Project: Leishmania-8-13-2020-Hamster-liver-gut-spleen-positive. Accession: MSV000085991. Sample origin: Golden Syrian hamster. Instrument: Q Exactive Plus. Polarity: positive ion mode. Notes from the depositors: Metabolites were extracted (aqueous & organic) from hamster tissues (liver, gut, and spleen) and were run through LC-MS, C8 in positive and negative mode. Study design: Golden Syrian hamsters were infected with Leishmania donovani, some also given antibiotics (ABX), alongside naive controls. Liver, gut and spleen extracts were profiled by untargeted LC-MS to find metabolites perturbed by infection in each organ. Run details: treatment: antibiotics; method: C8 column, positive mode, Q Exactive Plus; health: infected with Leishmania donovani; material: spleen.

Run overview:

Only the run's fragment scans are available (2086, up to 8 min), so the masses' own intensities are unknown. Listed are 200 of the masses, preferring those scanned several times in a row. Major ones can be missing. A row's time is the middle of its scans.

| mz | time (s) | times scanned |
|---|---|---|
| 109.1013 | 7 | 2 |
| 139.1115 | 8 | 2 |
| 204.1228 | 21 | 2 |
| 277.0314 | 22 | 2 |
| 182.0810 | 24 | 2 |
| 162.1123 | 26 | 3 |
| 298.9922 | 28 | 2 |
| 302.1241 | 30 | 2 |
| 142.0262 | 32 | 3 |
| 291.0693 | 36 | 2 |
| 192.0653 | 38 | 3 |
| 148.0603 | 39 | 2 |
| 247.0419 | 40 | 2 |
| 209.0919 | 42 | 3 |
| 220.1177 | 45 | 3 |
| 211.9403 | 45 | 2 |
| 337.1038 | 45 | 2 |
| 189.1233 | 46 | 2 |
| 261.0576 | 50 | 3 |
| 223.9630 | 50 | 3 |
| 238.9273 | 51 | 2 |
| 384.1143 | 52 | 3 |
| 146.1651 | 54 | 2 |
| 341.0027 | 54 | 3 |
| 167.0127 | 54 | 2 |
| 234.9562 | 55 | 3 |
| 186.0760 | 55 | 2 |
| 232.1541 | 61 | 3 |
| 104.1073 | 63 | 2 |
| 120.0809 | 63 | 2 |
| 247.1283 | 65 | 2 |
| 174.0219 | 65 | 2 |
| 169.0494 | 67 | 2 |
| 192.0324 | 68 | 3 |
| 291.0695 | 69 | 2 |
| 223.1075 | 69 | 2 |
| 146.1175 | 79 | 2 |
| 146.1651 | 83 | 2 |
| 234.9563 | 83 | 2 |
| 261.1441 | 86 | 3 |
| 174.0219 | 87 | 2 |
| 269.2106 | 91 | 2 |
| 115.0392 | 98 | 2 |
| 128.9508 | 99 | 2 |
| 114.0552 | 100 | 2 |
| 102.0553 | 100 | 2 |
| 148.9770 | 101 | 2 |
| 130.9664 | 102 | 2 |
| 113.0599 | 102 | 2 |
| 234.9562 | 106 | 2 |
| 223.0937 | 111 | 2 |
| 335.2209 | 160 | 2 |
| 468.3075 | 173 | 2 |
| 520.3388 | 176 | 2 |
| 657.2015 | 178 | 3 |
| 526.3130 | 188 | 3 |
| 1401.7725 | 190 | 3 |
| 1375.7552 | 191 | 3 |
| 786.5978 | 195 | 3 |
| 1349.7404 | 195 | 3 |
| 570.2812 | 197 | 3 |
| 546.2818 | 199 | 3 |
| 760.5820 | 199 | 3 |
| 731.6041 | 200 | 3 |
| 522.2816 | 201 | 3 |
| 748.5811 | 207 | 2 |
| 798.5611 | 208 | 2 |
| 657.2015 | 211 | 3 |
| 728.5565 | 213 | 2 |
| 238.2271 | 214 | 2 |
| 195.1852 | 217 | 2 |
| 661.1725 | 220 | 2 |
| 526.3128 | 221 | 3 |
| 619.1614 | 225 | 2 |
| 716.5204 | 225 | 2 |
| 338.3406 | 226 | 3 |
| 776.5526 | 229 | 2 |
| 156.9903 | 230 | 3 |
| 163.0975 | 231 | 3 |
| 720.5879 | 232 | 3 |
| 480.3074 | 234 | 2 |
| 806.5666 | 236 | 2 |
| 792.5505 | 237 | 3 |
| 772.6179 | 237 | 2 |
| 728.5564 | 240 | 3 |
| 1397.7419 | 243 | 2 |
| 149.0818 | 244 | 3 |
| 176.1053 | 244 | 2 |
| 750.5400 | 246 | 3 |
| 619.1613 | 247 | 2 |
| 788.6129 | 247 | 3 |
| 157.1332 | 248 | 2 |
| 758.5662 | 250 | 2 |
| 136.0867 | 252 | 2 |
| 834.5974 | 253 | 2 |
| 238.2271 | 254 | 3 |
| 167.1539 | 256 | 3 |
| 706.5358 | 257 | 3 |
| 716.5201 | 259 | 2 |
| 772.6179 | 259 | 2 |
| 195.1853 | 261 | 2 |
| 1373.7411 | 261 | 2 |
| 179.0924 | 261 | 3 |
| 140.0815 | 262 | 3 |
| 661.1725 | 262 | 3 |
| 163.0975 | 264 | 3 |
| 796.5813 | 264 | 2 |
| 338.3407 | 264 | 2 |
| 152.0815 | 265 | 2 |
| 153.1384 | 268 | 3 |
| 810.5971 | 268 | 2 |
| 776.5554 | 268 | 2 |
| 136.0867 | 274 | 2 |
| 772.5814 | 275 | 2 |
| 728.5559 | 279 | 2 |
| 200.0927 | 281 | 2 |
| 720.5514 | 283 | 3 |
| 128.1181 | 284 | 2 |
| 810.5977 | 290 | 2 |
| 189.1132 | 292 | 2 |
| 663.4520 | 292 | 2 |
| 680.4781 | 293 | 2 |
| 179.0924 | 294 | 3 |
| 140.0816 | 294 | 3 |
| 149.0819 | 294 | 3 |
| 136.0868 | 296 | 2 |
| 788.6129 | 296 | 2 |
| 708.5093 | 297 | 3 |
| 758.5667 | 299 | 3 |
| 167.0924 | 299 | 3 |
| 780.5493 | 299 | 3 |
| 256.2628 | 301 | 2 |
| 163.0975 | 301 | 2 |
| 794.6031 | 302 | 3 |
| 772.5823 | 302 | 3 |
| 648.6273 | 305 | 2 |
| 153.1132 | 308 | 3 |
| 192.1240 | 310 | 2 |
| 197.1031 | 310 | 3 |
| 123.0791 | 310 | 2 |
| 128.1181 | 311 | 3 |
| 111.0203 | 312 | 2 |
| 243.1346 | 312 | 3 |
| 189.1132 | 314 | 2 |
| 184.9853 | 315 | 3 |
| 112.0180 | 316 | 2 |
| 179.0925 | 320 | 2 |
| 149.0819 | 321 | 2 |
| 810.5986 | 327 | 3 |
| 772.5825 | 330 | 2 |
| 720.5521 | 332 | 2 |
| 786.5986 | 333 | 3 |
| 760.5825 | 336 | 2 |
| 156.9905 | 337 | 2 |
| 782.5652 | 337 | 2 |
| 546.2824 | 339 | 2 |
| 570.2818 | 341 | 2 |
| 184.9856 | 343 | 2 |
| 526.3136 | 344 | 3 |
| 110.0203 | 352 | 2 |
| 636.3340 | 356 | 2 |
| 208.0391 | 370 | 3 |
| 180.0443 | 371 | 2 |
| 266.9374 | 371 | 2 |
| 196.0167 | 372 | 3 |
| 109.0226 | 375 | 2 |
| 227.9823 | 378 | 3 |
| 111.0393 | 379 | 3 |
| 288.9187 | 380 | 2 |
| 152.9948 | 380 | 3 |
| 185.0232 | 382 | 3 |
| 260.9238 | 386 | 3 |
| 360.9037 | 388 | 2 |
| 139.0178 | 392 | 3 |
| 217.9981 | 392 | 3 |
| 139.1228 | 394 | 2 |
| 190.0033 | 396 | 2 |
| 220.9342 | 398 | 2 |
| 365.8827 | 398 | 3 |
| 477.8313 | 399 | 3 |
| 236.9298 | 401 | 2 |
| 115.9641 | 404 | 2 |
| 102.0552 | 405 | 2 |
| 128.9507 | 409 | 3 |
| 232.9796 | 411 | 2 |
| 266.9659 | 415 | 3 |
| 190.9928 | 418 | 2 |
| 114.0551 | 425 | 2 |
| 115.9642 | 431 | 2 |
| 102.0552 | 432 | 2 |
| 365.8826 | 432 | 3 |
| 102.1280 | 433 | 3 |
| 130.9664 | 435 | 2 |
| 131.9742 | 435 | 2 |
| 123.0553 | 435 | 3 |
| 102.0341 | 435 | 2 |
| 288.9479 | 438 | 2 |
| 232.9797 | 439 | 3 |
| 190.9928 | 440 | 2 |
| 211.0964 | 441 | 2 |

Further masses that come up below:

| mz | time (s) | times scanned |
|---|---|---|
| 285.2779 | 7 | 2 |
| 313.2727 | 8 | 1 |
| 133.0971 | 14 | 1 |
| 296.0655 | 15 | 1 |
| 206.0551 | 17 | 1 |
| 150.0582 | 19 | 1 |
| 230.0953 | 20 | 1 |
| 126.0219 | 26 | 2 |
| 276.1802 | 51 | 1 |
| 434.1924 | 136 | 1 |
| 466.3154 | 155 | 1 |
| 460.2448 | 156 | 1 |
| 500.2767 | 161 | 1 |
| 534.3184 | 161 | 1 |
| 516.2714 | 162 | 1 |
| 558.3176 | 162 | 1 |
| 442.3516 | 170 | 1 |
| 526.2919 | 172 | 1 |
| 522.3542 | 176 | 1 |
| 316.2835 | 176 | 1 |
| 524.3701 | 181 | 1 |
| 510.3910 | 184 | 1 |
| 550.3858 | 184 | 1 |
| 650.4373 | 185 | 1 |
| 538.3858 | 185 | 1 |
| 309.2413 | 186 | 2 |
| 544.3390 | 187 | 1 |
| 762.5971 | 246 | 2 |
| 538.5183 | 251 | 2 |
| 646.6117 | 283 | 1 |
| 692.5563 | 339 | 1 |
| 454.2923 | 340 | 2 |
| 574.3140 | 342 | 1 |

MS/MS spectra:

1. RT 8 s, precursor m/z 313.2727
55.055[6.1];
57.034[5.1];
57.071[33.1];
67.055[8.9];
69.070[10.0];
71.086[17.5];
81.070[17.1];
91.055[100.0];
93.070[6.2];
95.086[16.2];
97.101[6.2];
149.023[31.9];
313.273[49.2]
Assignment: A weak lead: MG 16:0, C19H38O4, [M+H-H2O]+.
Annotated peaks:
- 55.055 C4H7+
- 57.034 C3H5O+
- 57.071 C4H9+
- 67.055 C5H7+
- 69.070 C5H9+
- 71.086 C5H11+
- 81.070 C6H9+
- 91.055 C7H7+
- 93.070 C7H9+
- 95.086 C7H11+
- 97.101 C7H13+
- 313.273 C19H37O3+ precursor

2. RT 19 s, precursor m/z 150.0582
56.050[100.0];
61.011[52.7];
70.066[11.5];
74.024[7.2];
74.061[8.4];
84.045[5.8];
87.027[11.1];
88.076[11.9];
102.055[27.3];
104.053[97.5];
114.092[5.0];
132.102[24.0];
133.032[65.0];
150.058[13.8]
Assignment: Level 2: Methionine | C5H11NO2S | [M+H]+ | CSCCC(N)C(=O)O. Class: Organic acids and derivatives > Carboxylic acids and derivatives.
Annotated peaks:
- 56.050 C3H6N+ (C2H6O2S lost)
- 61.011 C2H5S+ (C3H7NO2 lost)
- 74.024 C2H4NO2+ (C3H8S lost)
- 74.061 C3H8NO+ (C2H4OS lost)
- 84.045 C4H6NO+
- 87.027 C4H7S+ (CH5NO2 lost)
- 102.055 C4H8NO2+ (CH4S lost)
- 104.053 C4H10NS+ (CH2O2 lost)
- 133.032 C5H9O2S+ (NH3 lost)
- 150.058 C5H12NO2S+ precursor

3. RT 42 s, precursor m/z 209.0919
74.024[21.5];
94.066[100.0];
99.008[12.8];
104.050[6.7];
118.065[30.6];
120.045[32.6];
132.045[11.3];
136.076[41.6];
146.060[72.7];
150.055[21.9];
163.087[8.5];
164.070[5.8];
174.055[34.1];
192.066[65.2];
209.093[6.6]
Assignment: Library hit: Kynurenine; C10H12N2O3; [M+H]+; Nc1ccccc1C(=O)CC(N)C(=O)O. (Organic oxygen compounds > Organooxygen compounds).
Annotated peaks:
- 74.024 C2H4NO2+
- 94.066 C6H8N+
- 99.008 C4H3O3+
- 104.050 C7H6N+
- 118.065 C8H8N+ (C2H5NO3 lost)
- 120.045 C7H6NO+ (C3H7NO2 lost)
- 132.045 C8H6NO+ (C2H7NO2 lost)
- 136.076 C8H10NO+ (C2H3NO2 lost)
- 146.060 C9H8NO+ (CH5NO2 lost)
- 150.055 C8H8NO2+ (C2H5NO lost)
- 163.087 C9H11N2O+ (CH2O2 lost)
- 164.070 C9H10NO2+ (CH3NO lost)
- 174.055 C10H8NO2+ (H2O + NH3 lost)
- 192.066 C10H10NO3+ (NH3 lost)
- 209.093 C10H13N2O3+ precursor

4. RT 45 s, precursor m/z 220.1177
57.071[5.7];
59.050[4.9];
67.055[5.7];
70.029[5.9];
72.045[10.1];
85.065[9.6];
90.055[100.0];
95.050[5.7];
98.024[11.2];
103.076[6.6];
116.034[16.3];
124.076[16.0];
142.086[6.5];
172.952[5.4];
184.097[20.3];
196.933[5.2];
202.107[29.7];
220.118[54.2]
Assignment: pantothenic acid, C9H17NO5, [M+H]+, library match (level 2). SMILES C(O)C(C)(C)C(O)C(=O)NCCC(=O)O. Compound class: Organic oxygen compounds / Organooxygen compounds.
Annotated peaks:
- 57.071 C4H9+
- 59.050 C3H7O+
- 67.055 C5H7+
- 70.029 C3H4NO+
- 72.045 C3H6NO+
- 85.065 C5H9O+
- 90.055 C3H8NO2+
- 95.050 C6H7O+
- 98.024 C4H4NO2+
- 103.076 C5H11O2+
- 116.034 C4H6NO3+
- 124.076 C7H10NO+
- 142.086 C7H12NO2+ (C2H6O3 lost)
- 184.097 C9H14NO3+ (2 H2O lost)
- 202.107 C9H16NO4+ (H2O lost)
- 220.118 C9H18NO5+ precursor

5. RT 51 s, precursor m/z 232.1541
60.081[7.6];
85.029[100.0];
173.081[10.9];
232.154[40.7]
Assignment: C11H22NO4, seen as [M]+: CAR 4:0. Class: acylcarnitine.
Annotated peaks:
- 60.081 C3H10N+
- 85.029 C4H5O2+
- 173.081 C8H13O4+ (C3H9N lost)
- 232.154 C11H22NO4+ precursor

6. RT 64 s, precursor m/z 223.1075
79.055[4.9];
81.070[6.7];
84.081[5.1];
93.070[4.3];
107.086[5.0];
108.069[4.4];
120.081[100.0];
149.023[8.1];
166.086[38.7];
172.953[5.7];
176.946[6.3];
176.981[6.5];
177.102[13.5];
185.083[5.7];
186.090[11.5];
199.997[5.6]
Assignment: [M+H]+ of C11H14N2O3; probably Glycyl-phenylalanine, NCC(=O)NC(Cc1ccccc1)C(=O)O or a near isomer. Likely class: Carboxylic acids and derivatives.
Annotated peaks:
- 79.055 C6H7+
- 81.070 C6H9+
- 84.081 C5H10N+
- 93.070 C7H9+
- 107.086 C8H11+
- 120.081 C8H10N+
- 149.023 C8H5O3+ (C3H10N2 lost)
- 166.086 C9H12NO2+ (C2H3NO lost)
- 177.102 C10H13N2O+ (CH2O2 lost)

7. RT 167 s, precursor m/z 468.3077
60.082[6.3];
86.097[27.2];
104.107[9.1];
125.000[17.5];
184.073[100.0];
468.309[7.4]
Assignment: lysophosphatidylcholine; LPC 14:0; C22H46NO7P; [M+H]+. The spectrum gives chain length, not branching or attachment site.
Annotated peaks:
- 60.082 C3H10N+
- 86.097 C5H12N+
- 104.107 C5H14NO+
- 125.000 C2H6O4P+
- 184.073 C5H15NO4P+
- 468.309 C22H47NO7P+ precursor

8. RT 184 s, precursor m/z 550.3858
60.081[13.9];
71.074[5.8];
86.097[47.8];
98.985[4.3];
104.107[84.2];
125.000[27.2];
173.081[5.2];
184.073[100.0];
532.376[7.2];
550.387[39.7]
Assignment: Level 3: LPC 20:1 | C28H56NO7P | [M+H]+.
Annotated peaks:
- 60.081 C3H10N+
- 86.097 C5H12N+
- 98.985 H4O4P+
- 104.107 C5H14NO+
- 125.000 C2H6O4P+
- 173.081 C8H13O4+
- 184.073 C5H15NO4P+
- 532.376 C28H55NO6P+ (H2O lost)
- 550.387 C28H57NO7P+ precursor

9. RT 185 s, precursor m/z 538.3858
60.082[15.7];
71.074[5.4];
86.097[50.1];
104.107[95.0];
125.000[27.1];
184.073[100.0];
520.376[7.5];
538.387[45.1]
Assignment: lysophosphatidylcholine; LPC 19:0; C27H56NO7P; [M+H]+.
Annotated peaks:
- 60.082 C3H10N+
- 86.097 C5H12N+
- 104.107 C5H14NO+
- 125.000 C2H6O4P+
- 184.073 C5H15NO4P+
- 520.376 C27H55NO6P+ (H2O lost)
- 538.387 C27H57NO7P+ precursor

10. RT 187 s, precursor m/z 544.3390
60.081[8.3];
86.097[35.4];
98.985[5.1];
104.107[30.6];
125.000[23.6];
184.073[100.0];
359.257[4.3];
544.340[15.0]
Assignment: LPC 20:4, C28H50NO7P, [M+H]+; lysophosphatidylcholine by its class-specific fragments.
Annotated peaks:
- 60.081 C3H10N+
- 86.097 C5H12N+
- 98.985 H4O4P+
- 104.107 C5H14NO+
- 125.000 C2H6O4P+
- 184.073 C5H15NO4P+
- 359.257 C23H35O3+
- 544.340 C28H51NO7P+ precursor

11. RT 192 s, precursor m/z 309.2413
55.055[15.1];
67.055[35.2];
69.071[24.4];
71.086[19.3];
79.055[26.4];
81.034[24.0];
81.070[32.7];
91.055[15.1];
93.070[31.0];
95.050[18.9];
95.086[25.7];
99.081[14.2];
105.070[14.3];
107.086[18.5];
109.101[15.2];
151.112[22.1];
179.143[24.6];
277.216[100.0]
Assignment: Probably FA 18:3;O methyl ester, C19H32O3, as [M+H]+.
Annotated peaks:
- 55.055 C4H7+
- 67.055 C5H7+
- 69.071 C5H9+
- 71.086 C5H11+
- 79.055 C6H7+
- 81.034 C5H5O+
- 81.070 C6H9+
- 91.055 C7H7+
- 93.070 C7H9+
- 95.050 C6H7O+
- 95.086 C7H11+
- 99.081 C6H11O+
- 105.070 C8H9+
- 107.086 C8H11+
- 109.101 C8H13+
- 151.112 C10H15O+
- 179.143 C12H19O+
- 277.216 C18H29O2+ (CH4O lost)

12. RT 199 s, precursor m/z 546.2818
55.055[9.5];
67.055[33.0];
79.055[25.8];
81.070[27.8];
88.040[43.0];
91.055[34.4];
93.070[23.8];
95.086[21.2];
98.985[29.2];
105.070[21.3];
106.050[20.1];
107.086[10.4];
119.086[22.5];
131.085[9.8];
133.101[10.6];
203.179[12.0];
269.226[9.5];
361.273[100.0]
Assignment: [M+H]+ of LPS 20:4, C26H44NO9P.
Annotated peaks:
- 55.055 C4H7+
- 67.055 C5H7+
- 79.055 C6H7+
- 81.070 C6H9+
- 88.040 C3H6NO2+
- 91.055 C7H7+
- 93.070 C7H9+
- 95.086 C7H11+
- 98.985 H4O4P+
- 105.070 C8H9+
- 106.050 C3H8NO3+
- 107.086 C8H11+
- 119.086 C9H11+
- 131.085 C10H11+
- 133.101 C10H13+
- 203.179 C15H23+
- 361.273 C23H37O3+

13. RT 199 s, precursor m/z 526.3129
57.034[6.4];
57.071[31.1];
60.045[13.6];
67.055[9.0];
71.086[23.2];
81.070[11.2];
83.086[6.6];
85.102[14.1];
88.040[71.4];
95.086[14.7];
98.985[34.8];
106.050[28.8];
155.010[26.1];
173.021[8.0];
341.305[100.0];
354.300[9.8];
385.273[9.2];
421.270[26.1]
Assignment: [M+H]+ of LPS 18:0, C24H48NO9P.
Annotated peaks:
- 57.034 C3H5O+
- 57.071 C4H9+
- 60.045 C2H6NO+
- 67.055 C5H7+
- 71.086 C5H11+
- 81.070 C6H9+
- 83.086 C6H11+
- 85.102 C6H13+
- 88.040 C3H6NO2+
- 95.086 C7H11+
- 98.985 H4O4P+
- 106.050 C3H8NO3+
- 155.010 C3H8O5P+
- 173.021 C3H10O6P+
- 341.305 C21H41O3+
- 354.300 C21H40NO3+
- 385.273 C18H42O6P+
- 421.270 C21H42O6P+

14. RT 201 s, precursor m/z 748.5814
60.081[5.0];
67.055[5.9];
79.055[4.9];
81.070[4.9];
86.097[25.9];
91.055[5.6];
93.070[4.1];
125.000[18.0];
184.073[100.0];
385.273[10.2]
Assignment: phosphatidylcholine; PC 33:0; C41H82NO8P; [M+H]+.
Annotated peaks:
- 60.081 C3H10N+
- 67.055 C5H7+
- 79.055 C6H7+
- 81.070 C6H9+
- 86.097 C5H12N+
- 91.055 C7H7+
- 93.070 C7H9+
- 125.000 C2H6O4P+
- 184.073 C5H15NO4P+

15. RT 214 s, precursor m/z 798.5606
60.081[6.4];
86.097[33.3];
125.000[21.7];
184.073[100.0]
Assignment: [M+H]+ of PC 36:4;O, C44H80NO9P.
Annotated peaks:
- 60.081 C3H10N+
- 86.097 C5H12N+
- 125.000 C2H6O4P+
- 184.073 C5H15NO4P+

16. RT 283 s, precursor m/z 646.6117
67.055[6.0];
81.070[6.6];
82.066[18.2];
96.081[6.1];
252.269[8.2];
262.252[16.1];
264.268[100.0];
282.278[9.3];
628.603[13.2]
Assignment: The fragments point to ceramide: Cer 18:1;O2/24:2, C42H79NO3, [M+H]+.
Annotated peaks:
- 67.055 C5H7+
- 81.070 C6H9+
- 82.066 C5H8N+
- 96.081 C6H10N+
- 252.269 C17H34N+
- 262.252 C18H32N+
- 264.268 C18H34N+
- 628.603 C42H78NO2+ (H2O lost)

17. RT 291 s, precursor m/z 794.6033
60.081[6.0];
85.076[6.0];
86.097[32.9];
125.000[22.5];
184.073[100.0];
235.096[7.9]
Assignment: Lipid: PC O-38:5 (C46H84NO7P, [M+H]+). Only the total of carbons and double bonds is known.
Annotated peaks:
- 60.081 C3H10N+
- 86.097 C5H12N+
- 125.000 C2H6O4P+
- 184.073 C5H15NO4P+
- 235.096 C13H15O4+

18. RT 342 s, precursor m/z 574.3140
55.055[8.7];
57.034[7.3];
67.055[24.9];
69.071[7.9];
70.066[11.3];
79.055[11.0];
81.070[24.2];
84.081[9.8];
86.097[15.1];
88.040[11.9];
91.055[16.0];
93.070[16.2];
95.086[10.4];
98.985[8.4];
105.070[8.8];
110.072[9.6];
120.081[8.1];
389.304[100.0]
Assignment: Probably LPS 22:4, C28H48NO9P, as [M+H]+.
Annotated peaks:
- 55.055 C4H7+
- 57.034 C3H5O+
- 67.055 C5H7+
- 69.071 C5H9+
- 70.066 C4H8N+
- 79.055 C6H7+
- 81.070 C6H9+
- 84.081 C5H10N+
- 86.097 C5H12N+
- 88.040 C3H6NO2+
- 91.055 C7H7+
- 93.070 C7H9+
- 95.086 C7H11+
- 98.985 H4O4P+
- 105.070 C8H9+
- 120.081 C8H10N+
- 389.304 C25H41O3+

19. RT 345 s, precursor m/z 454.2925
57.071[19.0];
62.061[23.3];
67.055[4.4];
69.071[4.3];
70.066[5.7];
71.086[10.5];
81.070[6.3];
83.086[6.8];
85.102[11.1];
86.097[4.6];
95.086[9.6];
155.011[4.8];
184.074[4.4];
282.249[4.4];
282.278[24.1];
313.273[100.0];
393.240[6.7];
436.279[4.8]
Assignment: lysophosphatidylethanolamine; LPE 16:0; C21H44NO7P; [M+H]+. The spectrum gives chain length, not branching or attachment site.
Annotated peaks:
- 57.071 C4H9+
- 62.061 C2H8NO+
- 67.055 C5H7+
- 69.071 C5H9+
- 70.066 C4H8N+
- 71.086 C5H11+
- 81.070 C6H9+
- 83.086 C6H11+
- 85.102 C6H13+
- 95.086 C7H11+
- 155.011 C3H8O5P+
- 313.273 C19H37O3+
- 393.240 C19H38O6P+ (C2H7NO lost)

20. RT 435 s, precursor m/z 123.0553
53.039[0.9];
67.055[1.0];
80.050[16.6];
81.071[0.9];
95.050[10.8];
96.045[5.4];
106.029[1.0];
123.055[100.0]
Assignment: [M+H]+ of C6H6N2O; a weak lead is Nicotinamide, NC(=O)c1cccnc1 or something close to it. Likely class: Pyridines and derivatives.
Possible structures for C6H6N2O [M+H]+ (probability):
- Nicotinamide, NC(=O)c1cccnc1 0.42
- something else 0.58
Annotated peaks:
- 53.039 C4H5+ (C2H2N2O lost)
- 67.055 C5H7+ (CN2O lost)
- 80.050 C5H6N+ (HNCO lost)
- 96.045 C5H6NO+ (HCN lost)
- 106.029 C6H4NO+ (NH3 lost)
- 123.055 C6H7N2O+ precursor

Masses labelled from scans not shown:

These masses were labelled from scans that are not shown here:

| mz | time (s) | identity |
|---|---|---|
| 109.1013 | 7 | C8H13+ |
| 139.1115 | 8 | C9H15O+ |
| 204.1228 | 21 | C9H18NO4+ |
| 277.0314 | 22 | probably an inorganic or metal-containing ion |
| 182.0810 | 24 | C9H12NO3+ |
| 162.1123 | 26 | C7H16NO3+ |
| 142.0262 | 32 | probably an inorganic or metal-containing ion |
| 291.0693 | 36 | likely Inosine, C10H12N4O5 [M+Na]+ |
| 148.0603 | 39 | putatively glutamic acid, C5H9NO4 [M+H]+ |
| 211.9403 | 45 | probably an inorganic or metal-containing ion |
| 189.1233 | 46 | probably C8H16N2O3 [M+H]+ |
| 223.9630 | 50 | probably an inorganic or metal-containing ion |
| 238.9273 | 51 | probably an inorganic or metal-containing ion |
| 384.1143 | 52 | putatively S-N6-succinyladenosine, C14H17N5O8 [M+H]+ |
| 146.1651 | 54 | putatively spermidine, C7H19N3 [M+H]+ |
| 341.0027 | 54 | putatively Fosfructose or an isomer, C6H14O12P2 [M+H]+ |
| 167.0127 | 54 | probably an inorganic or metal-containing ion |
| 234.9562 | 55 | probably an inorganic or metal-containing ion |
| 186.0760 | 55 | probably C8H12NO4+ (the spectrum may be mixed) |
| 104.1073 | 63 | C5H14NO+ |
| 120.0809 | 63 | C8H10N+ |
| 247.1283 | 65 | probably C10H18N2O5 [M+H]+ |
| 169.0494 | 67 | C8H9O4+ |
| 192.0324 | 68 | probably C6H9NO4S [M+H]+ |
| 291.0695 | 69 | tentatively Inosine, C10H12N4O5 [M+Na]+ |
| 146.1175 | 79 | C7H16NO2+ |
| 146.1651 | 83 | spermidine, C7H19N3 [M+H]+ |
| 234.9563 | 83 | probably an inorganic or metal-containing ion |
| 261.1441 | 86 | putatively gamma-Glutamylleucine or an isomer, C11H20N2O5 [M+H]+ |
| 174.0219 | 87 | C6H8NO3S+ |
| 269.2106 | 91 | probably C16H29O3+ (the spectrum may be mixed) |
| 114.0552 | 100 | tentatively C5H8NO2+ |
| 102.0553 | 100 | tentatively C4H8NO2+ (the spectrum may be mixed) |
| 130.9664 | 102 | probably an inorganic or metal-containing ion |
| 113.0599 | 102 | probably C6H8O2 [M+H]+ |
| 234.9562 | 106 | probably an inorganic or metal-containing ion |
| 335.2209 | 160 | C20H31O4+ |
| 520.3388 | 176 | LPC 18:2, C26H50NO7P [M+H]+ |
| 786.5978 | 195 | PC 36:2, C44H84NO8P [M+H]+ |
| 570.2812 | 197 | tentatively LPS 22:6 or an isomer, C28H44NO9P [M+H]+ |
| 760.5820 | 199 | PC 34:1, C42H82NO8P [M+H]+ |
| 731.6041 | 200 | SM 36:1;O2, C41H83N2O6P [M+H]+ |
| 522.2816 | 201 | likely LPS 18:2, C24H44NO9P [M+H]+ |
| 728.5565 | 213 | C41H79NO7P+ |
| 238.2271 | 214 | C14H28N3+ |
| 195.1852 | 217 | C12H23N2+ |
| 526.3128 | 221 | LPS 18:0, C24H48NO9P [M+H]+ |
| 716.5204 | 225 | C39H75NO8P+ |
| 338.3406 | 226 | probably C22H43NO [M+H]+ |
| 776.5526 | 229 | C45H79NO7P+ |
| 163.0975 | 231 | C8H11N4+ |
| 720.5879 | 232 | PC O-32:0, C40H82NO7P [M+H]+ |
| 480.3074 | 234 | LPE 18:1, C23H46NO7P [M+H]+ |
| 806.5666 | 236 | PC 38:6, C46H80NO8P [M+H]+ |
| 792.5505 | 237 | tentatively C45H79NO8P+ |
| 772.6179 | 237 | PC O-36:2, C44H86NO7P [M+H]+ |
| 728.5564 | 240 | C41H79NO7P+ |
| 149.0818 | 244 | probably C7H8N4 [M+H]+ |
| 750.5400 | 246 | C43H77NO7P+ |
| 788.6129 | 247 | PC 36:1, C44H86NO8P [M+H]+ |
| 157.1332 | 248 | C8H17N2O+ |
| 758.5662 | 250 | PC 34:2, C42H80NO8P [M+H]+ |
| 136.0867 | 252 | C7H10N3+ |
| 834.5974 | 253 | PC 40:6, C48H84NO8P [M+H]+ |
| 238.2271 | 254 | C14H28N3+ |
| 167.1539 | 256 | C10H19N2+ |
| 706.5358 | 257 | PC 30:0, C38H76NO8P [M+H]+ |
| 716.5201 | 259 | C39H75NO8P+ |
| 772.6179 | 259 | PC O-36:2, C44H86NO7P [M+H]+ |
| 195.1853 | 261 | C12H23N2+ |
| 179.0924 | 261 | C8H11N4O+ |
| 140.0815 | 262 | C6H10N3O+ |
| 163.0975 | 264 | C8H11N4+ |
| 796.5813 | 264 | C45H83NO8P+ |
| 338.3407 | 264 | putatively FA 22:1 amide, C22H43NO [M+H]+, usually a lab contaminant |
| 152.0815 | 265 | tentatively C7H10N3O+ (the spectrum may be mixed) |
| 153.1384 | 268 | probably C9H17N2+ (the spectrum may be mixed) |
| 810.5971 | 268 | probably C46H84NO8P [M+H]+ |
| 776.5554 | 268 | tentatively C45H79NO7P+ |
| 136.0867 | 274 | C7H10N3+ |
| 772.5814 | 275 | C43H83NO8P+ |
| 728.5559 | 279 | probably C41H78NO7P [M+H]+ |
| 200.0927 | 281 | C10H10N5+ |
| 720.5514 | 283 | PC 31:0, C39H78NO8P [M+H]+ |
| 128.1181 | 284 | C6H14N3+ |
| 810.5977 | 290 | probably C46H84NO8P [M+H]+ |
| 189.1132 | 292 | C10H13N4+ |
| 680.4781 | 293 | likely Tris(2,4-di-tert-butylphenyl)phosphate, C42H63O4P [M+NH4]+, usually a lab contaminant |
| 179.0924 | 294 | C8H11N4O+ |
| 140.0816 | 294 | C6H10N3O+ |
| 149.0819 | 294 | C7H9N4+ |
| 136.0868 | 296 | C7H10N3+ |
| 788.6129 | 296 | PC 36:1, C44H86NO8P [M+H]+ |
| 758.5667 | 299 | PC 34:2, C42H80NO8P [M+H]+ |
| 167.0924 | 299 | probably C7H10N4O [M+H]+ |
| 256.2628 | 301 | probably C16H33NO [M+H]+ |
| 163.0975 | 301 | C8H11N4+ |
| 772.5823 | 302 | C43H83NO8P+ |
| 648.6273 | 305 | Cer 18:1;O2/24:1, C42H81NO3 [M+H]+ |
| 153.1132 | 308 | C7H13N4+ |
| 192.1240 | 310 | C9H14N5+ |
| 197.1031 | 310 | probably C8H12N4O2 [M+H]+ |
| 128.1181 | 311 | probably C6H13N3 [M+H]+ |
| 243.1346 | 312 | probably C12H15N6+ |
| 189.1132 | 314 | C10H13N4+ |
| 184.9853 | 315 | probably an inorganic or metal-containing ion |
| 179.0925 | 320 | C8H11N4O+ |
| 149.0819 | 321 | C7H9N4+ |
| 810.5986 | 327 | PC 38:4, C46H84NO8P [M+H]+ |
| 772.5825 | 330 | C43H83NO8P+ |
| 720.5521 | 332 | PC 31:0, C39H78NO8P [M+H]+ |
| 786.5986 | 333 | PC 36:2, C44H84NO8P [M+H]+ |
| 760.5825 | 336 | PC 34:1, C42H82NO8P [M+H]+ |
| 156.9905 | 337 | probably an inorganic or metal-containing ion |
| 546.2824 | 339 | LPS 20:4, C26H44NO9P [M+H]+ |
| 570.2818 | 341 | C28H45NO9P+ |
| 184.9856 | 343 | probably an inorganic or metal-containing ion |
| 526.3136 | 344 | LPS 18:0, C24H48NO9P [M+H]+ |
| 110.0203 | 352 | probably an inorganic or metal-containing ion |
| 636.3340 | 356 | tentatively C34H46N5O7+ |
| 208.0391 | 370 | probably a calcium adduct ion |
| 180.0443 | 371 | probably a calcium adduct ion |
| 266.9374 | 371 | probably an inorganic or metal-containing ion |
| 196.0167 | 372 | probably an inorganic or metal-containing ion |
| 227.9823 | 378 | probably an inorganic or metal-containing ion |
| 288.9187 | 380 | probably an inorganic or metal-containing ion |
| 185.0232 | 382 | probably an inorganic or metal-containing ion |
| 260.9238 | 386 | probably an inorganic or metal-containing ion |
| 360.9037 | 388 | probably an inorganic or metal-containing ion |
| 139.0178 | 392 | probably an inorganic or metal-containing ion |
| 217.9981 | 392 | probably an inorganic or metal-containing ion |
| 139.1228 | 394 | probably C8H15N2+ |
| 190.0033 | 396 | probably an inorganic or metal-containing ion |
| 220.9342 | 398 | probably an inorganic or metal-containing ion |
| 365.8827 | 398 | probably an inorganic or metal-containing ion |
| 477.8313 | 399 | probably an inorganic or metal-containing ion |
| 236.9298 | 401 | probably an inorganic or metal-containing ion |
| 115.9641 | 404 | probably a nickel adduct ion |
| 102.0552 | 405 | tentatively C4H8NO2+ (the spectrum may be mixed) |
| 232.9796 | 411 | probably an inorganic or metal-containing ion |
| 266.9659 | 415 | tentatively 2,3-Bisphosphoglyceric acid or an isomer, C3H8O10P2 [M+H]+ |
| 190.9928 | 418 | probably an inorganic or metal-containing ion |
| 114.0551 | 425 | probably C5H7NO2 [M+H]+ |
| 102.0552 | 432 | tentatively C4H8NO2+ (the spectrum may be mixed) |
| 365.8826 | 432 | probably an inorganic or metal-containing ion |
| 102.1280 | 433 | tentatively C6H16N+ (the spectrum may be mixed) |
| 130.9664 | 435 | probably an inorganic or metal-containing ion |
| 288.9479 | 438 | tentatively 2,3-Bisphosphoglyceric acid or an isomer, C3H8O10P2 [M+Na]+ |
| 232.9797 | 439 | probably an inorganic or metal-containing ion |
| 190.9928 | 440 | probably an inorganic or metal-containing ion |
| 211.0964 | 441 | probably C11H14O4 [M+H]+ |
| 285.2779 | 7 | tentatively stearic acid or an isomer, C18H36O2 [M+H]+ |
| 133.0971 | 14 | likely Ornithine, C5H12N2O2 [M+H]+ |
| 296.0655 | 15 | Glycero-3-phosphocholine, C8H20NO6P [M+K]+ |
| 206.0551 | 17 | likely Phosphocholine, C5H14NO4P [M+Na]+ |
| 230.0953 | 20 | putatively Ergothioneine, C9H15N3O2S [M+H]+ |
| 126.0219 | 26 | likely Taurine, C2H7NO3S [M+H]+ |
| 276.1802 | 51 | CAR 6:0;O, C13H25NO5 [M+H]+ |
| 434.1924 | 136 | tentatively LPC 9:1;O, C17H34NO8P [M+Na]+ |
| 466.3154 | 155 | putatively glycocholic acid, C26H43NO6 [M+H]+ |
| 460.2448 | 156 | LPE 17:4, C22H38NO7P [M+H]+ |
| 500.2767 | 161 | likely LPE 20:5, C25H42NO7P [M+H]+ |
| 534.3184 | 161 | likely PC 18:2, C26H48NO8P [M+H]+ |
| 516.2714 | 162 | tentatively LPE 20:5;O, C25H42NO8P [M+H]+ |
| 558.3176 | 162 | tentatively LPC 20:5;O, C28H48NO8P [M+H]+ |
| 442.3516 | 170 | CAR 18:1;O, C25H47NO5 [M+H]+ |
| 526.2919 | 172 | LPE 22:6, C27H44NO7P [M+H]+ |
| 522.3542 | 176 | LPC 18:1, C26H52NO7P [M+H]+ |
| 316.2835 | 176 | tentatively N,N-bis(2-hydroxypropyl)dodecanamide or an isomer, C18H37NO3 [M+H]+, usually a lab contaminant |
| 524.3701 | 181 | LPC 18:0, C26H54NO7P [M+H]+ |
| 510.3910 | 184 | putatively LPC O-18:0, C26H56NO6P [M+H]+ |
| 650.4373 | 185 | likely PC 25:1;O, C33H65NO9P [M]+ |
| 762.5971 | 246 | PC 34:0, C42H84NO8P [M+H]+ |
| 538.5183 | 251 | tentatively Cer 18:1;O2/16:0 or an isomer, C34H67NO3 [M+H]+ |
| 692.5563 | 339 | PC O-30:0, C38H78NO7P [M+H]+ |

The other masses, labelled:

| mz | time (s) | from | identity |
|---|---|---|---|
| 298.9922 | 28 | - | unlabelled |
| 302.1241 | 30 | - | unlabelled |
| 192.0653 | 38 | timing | probably [M+H-NH3]+ of the molecule that gives 209.0919 (putatively Kynurenine) |
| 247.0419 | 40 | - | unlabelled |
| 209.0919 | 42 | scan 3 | putatively Kynurenine, C10H12N2O3 [M+H]+ |
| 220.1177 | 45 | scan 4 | putatively pantothenic acid, C9H17NO5 [M+H]+ |
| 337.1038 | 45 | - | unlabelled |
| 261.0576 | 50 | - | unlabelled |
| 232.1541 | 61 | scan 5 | putatively CAR 4:0, C11H22NO4 [M]+ |
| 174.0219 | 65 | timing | probably [M+H-H2O]+ of the molecule that gives 192.0324 (C6H9NO4S) |
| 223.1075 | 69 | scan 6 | likely Glycyl-phenylalanine or an isomer, C11H14N2O3 [M+H]+ |
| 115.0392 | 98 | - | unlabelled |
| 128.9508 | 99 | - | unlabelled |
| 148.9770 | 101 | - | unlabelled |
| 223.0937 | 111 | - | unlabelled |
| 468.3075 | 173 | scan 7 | LPC 14:0, C22H46NO7P [M+H]+ |
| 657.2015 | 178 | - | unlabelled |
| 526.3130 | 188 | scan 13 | LPS 18:0, C24H48NO9P [M+H]+ |
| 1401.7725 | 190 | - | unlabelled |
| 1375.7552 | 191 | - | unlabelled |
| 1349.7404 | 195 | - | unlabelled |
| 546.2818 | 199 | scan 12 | LPS 20:4, C26H44NO9P [M+H]+ |
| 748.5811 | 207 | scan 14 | PC 33:0, C41H82NO8P [M+H]+ |
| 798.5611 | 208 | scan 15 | PC 36:4;O, C44H80NO9P [M+H]+ |
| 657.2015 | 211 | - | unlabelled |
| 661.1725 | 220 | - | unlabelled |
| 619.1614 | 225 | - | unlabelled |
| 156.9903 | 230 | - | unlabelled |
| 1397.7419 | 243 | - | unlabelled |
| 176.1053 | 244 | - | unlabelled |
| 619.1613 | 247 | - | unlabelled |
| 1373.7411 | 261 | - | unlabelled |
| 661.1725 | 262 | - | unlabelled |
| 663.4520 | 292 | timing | probably [M+H]+ of the molecule that gives 680.4781 (likely Tris(2,4-di-tert-butylphenyl)phosphate), usually a lab contaminant |
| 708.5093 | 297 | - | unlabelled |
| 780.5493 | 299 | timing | probably [M+Na]+ of the molecule that gives 758.5667 (PC 34:2) |
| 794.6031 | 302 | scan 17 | PC O-38:5, C46H84NO7P [M+H]+ |
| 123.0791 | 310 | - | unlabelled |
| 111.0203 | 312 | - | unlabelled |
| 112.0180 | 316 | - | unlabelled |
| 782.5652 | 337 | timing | probably [M+Na]+ of the molecule that gives 760.5825 (PC 34:1) |
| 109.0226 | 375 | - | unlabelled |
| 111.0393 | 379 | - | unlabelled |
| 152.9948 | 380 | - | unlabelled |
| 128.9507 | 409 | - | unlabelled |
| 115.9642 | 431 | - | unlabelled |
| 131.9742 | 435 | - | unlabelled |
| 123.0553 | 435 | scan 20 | tentatively Nicotinamide or an isomer, C6H6N2O [M+H]+ |
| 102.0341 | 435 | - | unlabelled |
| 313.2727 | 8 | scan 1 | tentatively MG 16:0, C19H38O4 [M+H-H2O]+ |
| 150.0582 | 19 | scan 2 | putatively Methionine, C5H11NO2S [M+H]+ |
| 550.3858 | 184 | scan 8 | LPC 20:1, C28H56NO7P [M+H]+ |
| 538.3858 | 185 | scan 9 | LPC 19:0, C27H56NO7P [M+H]+ |
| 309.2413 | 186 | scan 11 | likely FA 18:3;O methyl ester, C19H32O3 [M+H]+ |
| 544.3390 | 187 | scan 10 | LPC 20:4, C28H50NO7P [M+H]+ |
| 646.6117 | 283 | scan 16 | Cer 18:1;O2/24:2, C42H79NO3 [M+H]+ |
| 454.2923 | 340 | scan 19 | LPE 16:0, C21H44NO7P [M+H]+ |
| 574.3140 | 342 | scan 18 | likely LPS 22:4, C28H48NO9P [M+H]+ |

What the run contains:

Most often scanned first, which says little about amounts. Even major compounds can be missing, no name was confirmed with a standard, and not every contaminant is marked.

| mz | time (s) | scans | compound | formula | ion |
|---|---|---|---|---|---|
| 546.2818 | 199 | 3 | LPS 20:4 | C26H44NO9P | [M+H]+ |
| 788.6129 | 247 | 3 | PC 36:1 | C44H86NO8P | [M+H]+ |
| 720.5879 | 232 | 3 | PC O-32:0 | C40H82NO7P | [M+H]+ |
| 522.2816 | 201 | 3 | likely LPS 18:2 | C24H44NO9P | [M+H]+ |
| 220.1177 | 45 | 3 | putatively pantothenic acid | C9H17NO5 | [M+H]+ |
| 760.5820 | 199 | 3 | PC 34:1 | C42H82NO8P | [M+H]+ |
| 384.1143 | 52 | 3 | putatively S-N6-succinyladenosine | C14H17N5O8 | [M+H]+ |
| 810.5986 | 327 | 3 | PC 38:4 | C46H84NO8P | [M+H]+ |
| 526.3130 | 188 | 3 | LPS 18:0 | C24H48NO9P | [M+H]+ |
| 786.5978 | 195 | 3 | PC 36:2 | C44H84NO8P | [M+H]+ |
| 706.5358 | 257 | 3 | PC 30:0 | C38H76NO8P | [M+H]+ |
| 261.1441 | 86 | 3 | putatively gamma-Glutamylleucine or an isomer | C11H20N2O5 | [M+H]+ |
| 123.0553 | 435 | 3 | tentatively Nicotinamide or an isomer | C6H6N2O | [M+H]+ |
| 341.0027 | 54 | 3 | putatively Fosfructose or an isomer | C6H14O12P2 | [M+H]+ |
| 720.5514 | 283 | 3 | PC 31:0 | C39H78NO8P | [M+H]+ |
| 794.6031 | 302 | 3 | PC O-38:5 | C46H84NO7P | [M+H]+ |
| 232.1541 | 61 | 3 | putatively CAR 4:0 | C11H22NO4 | [M]+ |
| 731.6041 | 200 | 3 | SM 36:1;O2 | C41H83N2O6P | [M+H]+ |
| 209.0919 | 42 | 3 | putatively Kynurenine | C10H12N2O3 | [M+H]+ |
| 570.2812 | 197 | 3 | tentatively LPS 22:6 or an isomer | C28H44NO9P | [M+H]+ |
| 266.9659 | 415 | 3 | tentatively 2,3-Bisphosphoglyceric acid or an isomer | C3H8O10P2 | [M+H]+ |
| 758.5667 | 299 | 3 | PC 34:2 | C42H80NO8P | [M+H]+ |
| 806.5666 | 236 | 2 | PC 38:6 | C46H80NO8P | [M+H]+ |
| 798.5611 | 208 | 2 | PC 36:4;O | C44H80NO9P | [M+H]+ |
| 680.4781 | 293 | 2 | likely Tris(2,4-di-tert-butylphenyl)phosphate, usually a lab contaminant | C42H63O4P | [M+NH4]+ |
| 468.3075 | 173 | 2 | LPC 14:0 | C22H46NO7P | [M+H]+ |
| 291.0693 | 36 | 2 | likely Inosine | C10H12N4O5 | [M+Na]+ |
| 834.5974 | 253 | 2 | PC 40:6 | C48H84NO8P | [M+H]+ |
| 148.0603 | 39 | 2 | putatively glutamic acid | C5H9NO4 | [M+H]+ |
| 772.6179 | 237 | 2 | PC O-36:2 | C44H86NO7P | [M+H]+ |
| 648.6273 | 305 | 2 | Cer 18:1;O2/24:1 | C42H81NO3 | [M+H]+ |
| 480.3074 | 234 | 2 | LPE 18:1 | C23H46NO7P | [M+H]+ |
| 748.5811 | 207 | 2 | PC 33:0 | C41H82NO8P | [M+H]+ |
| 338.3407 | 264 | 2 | putatively FA 22:1 amide, usually a lab contaminant | C22H43NO | [M+H]+ |
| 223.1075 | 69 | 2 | likely Glycyl-phenylalanine or an isomer | C11H14N2O3 | [M+H]+ |
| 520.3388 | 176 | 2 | LPC 18:2 | C26H50NO7P | [M+H]+ |
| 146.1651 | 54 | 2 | putatively spermidine | C7H19N3 | [M+H]+ |
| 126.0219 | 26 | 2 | likely Taurine | C2H7NO3S | [M+H]+ |
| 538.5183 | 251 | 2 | tentatively Cer 18:1;O2/16:0 or an isomer | C34H67NO3 | [M+H]+ |
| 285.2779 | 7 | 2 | tentatively stearic acid or an isomer | C18H36O2 | [M+H]+ |
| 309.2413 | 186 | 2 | likely FA 18:3;O methyl ester | C19H32O3 | [M+H]+ |
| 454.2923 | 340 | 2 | LPE 16:0 | C21H44NO7P | [M+H]+ |
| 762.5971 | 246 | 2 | PC 34:0 | C42H84NO8P | [M+H]+ |
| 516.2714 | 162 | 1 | tentatively LPE 20:5;O | C25H42NO8P | [M+H]+ |
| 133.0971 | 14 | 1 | likely Ornithine | C5H12N2O2 | [M+H]+ |
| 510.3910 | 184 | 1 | putatively LPC O-18:0 | C26H56NO6P | [M+H]+ |
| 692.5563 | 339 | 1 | PC O-30:0 | C38H78NO7P | [M+H]+ |
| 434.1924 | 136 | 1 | tentatively LPC 9:1;O | C17H34NO8P | [M+Na]+ |
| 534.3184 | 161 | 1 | likely PC 18:2 | C26H48NO8P | [M+H]+ |
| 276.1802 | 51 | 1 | CAR 6:0;O | C13H25NO5 | [M+H]+ |
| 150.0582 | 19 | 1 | putatively Methionine | C5H11NO2S | [M+H]+ |
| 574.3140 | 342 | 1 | likely LPS 22:4 | C28H48NO9P | [M+H]+ |
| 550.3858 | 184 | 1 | LPC 20:1 | C28H56NO7P | [M+H]+ |
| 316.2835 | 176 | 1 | tentatively N,N-bis(2-hydroxypropyl)dodecanamide or an isomer, usually a lab contaminant | C18H37NO3 | [M+H]+ |
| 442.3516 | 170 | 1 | CAR 18:1;O | C25H47NO5 | [M+H]+ |
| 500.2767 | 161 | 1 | likely LPE 20:5 | C25H42NO7P | [M+H]+ |
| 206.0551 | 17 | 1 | likely Phosphocholine | C5H14NO4P | [M+Na]+ |
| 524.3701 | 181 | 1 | LPC 18:0 | C26H54NO7P | [M+H]+ |
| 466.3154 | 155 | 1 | putatively glycocholic acid | C26H43NO6 | [M+H]+ |
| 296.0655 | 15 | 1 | Glycero-3-phosphocholine | C8H20NO6P | [M+K]+ |
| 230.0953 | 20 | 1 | putatively Ergothioneine | C9H15N3O2S | [M+H]+ |
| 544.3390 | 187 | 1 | LPC 20:4 | C28H50NO7P | [M+H]+ |
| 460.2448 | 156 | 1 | LPE 17:4 | C22H38NO7P | [M+H]+ |
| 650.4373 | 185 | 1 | likely PC 25:1;O | C33H65NO9P | [M]+ |
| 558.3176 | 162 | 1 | tentatively LPC 20:5;O | C28H48NO8P | [M+H]+ |
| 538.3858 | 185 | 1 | LPC 19:0 | C27H56NO7P | [M+H]+ |
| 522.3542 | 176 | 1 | LPC 18:1 | C26H52NO7P | [M+H]+ |
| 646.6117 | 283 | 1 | Cer 18:1;O2/24:2 | C42H79NO3 | [M+H]+ |
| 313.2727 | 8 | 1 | tentatively MG 16:0 | C19H38O4 | [M+H-H2O]+ |
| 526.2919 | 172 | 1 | LPE 22:6 | C27H44NO7P | [M+H]+ |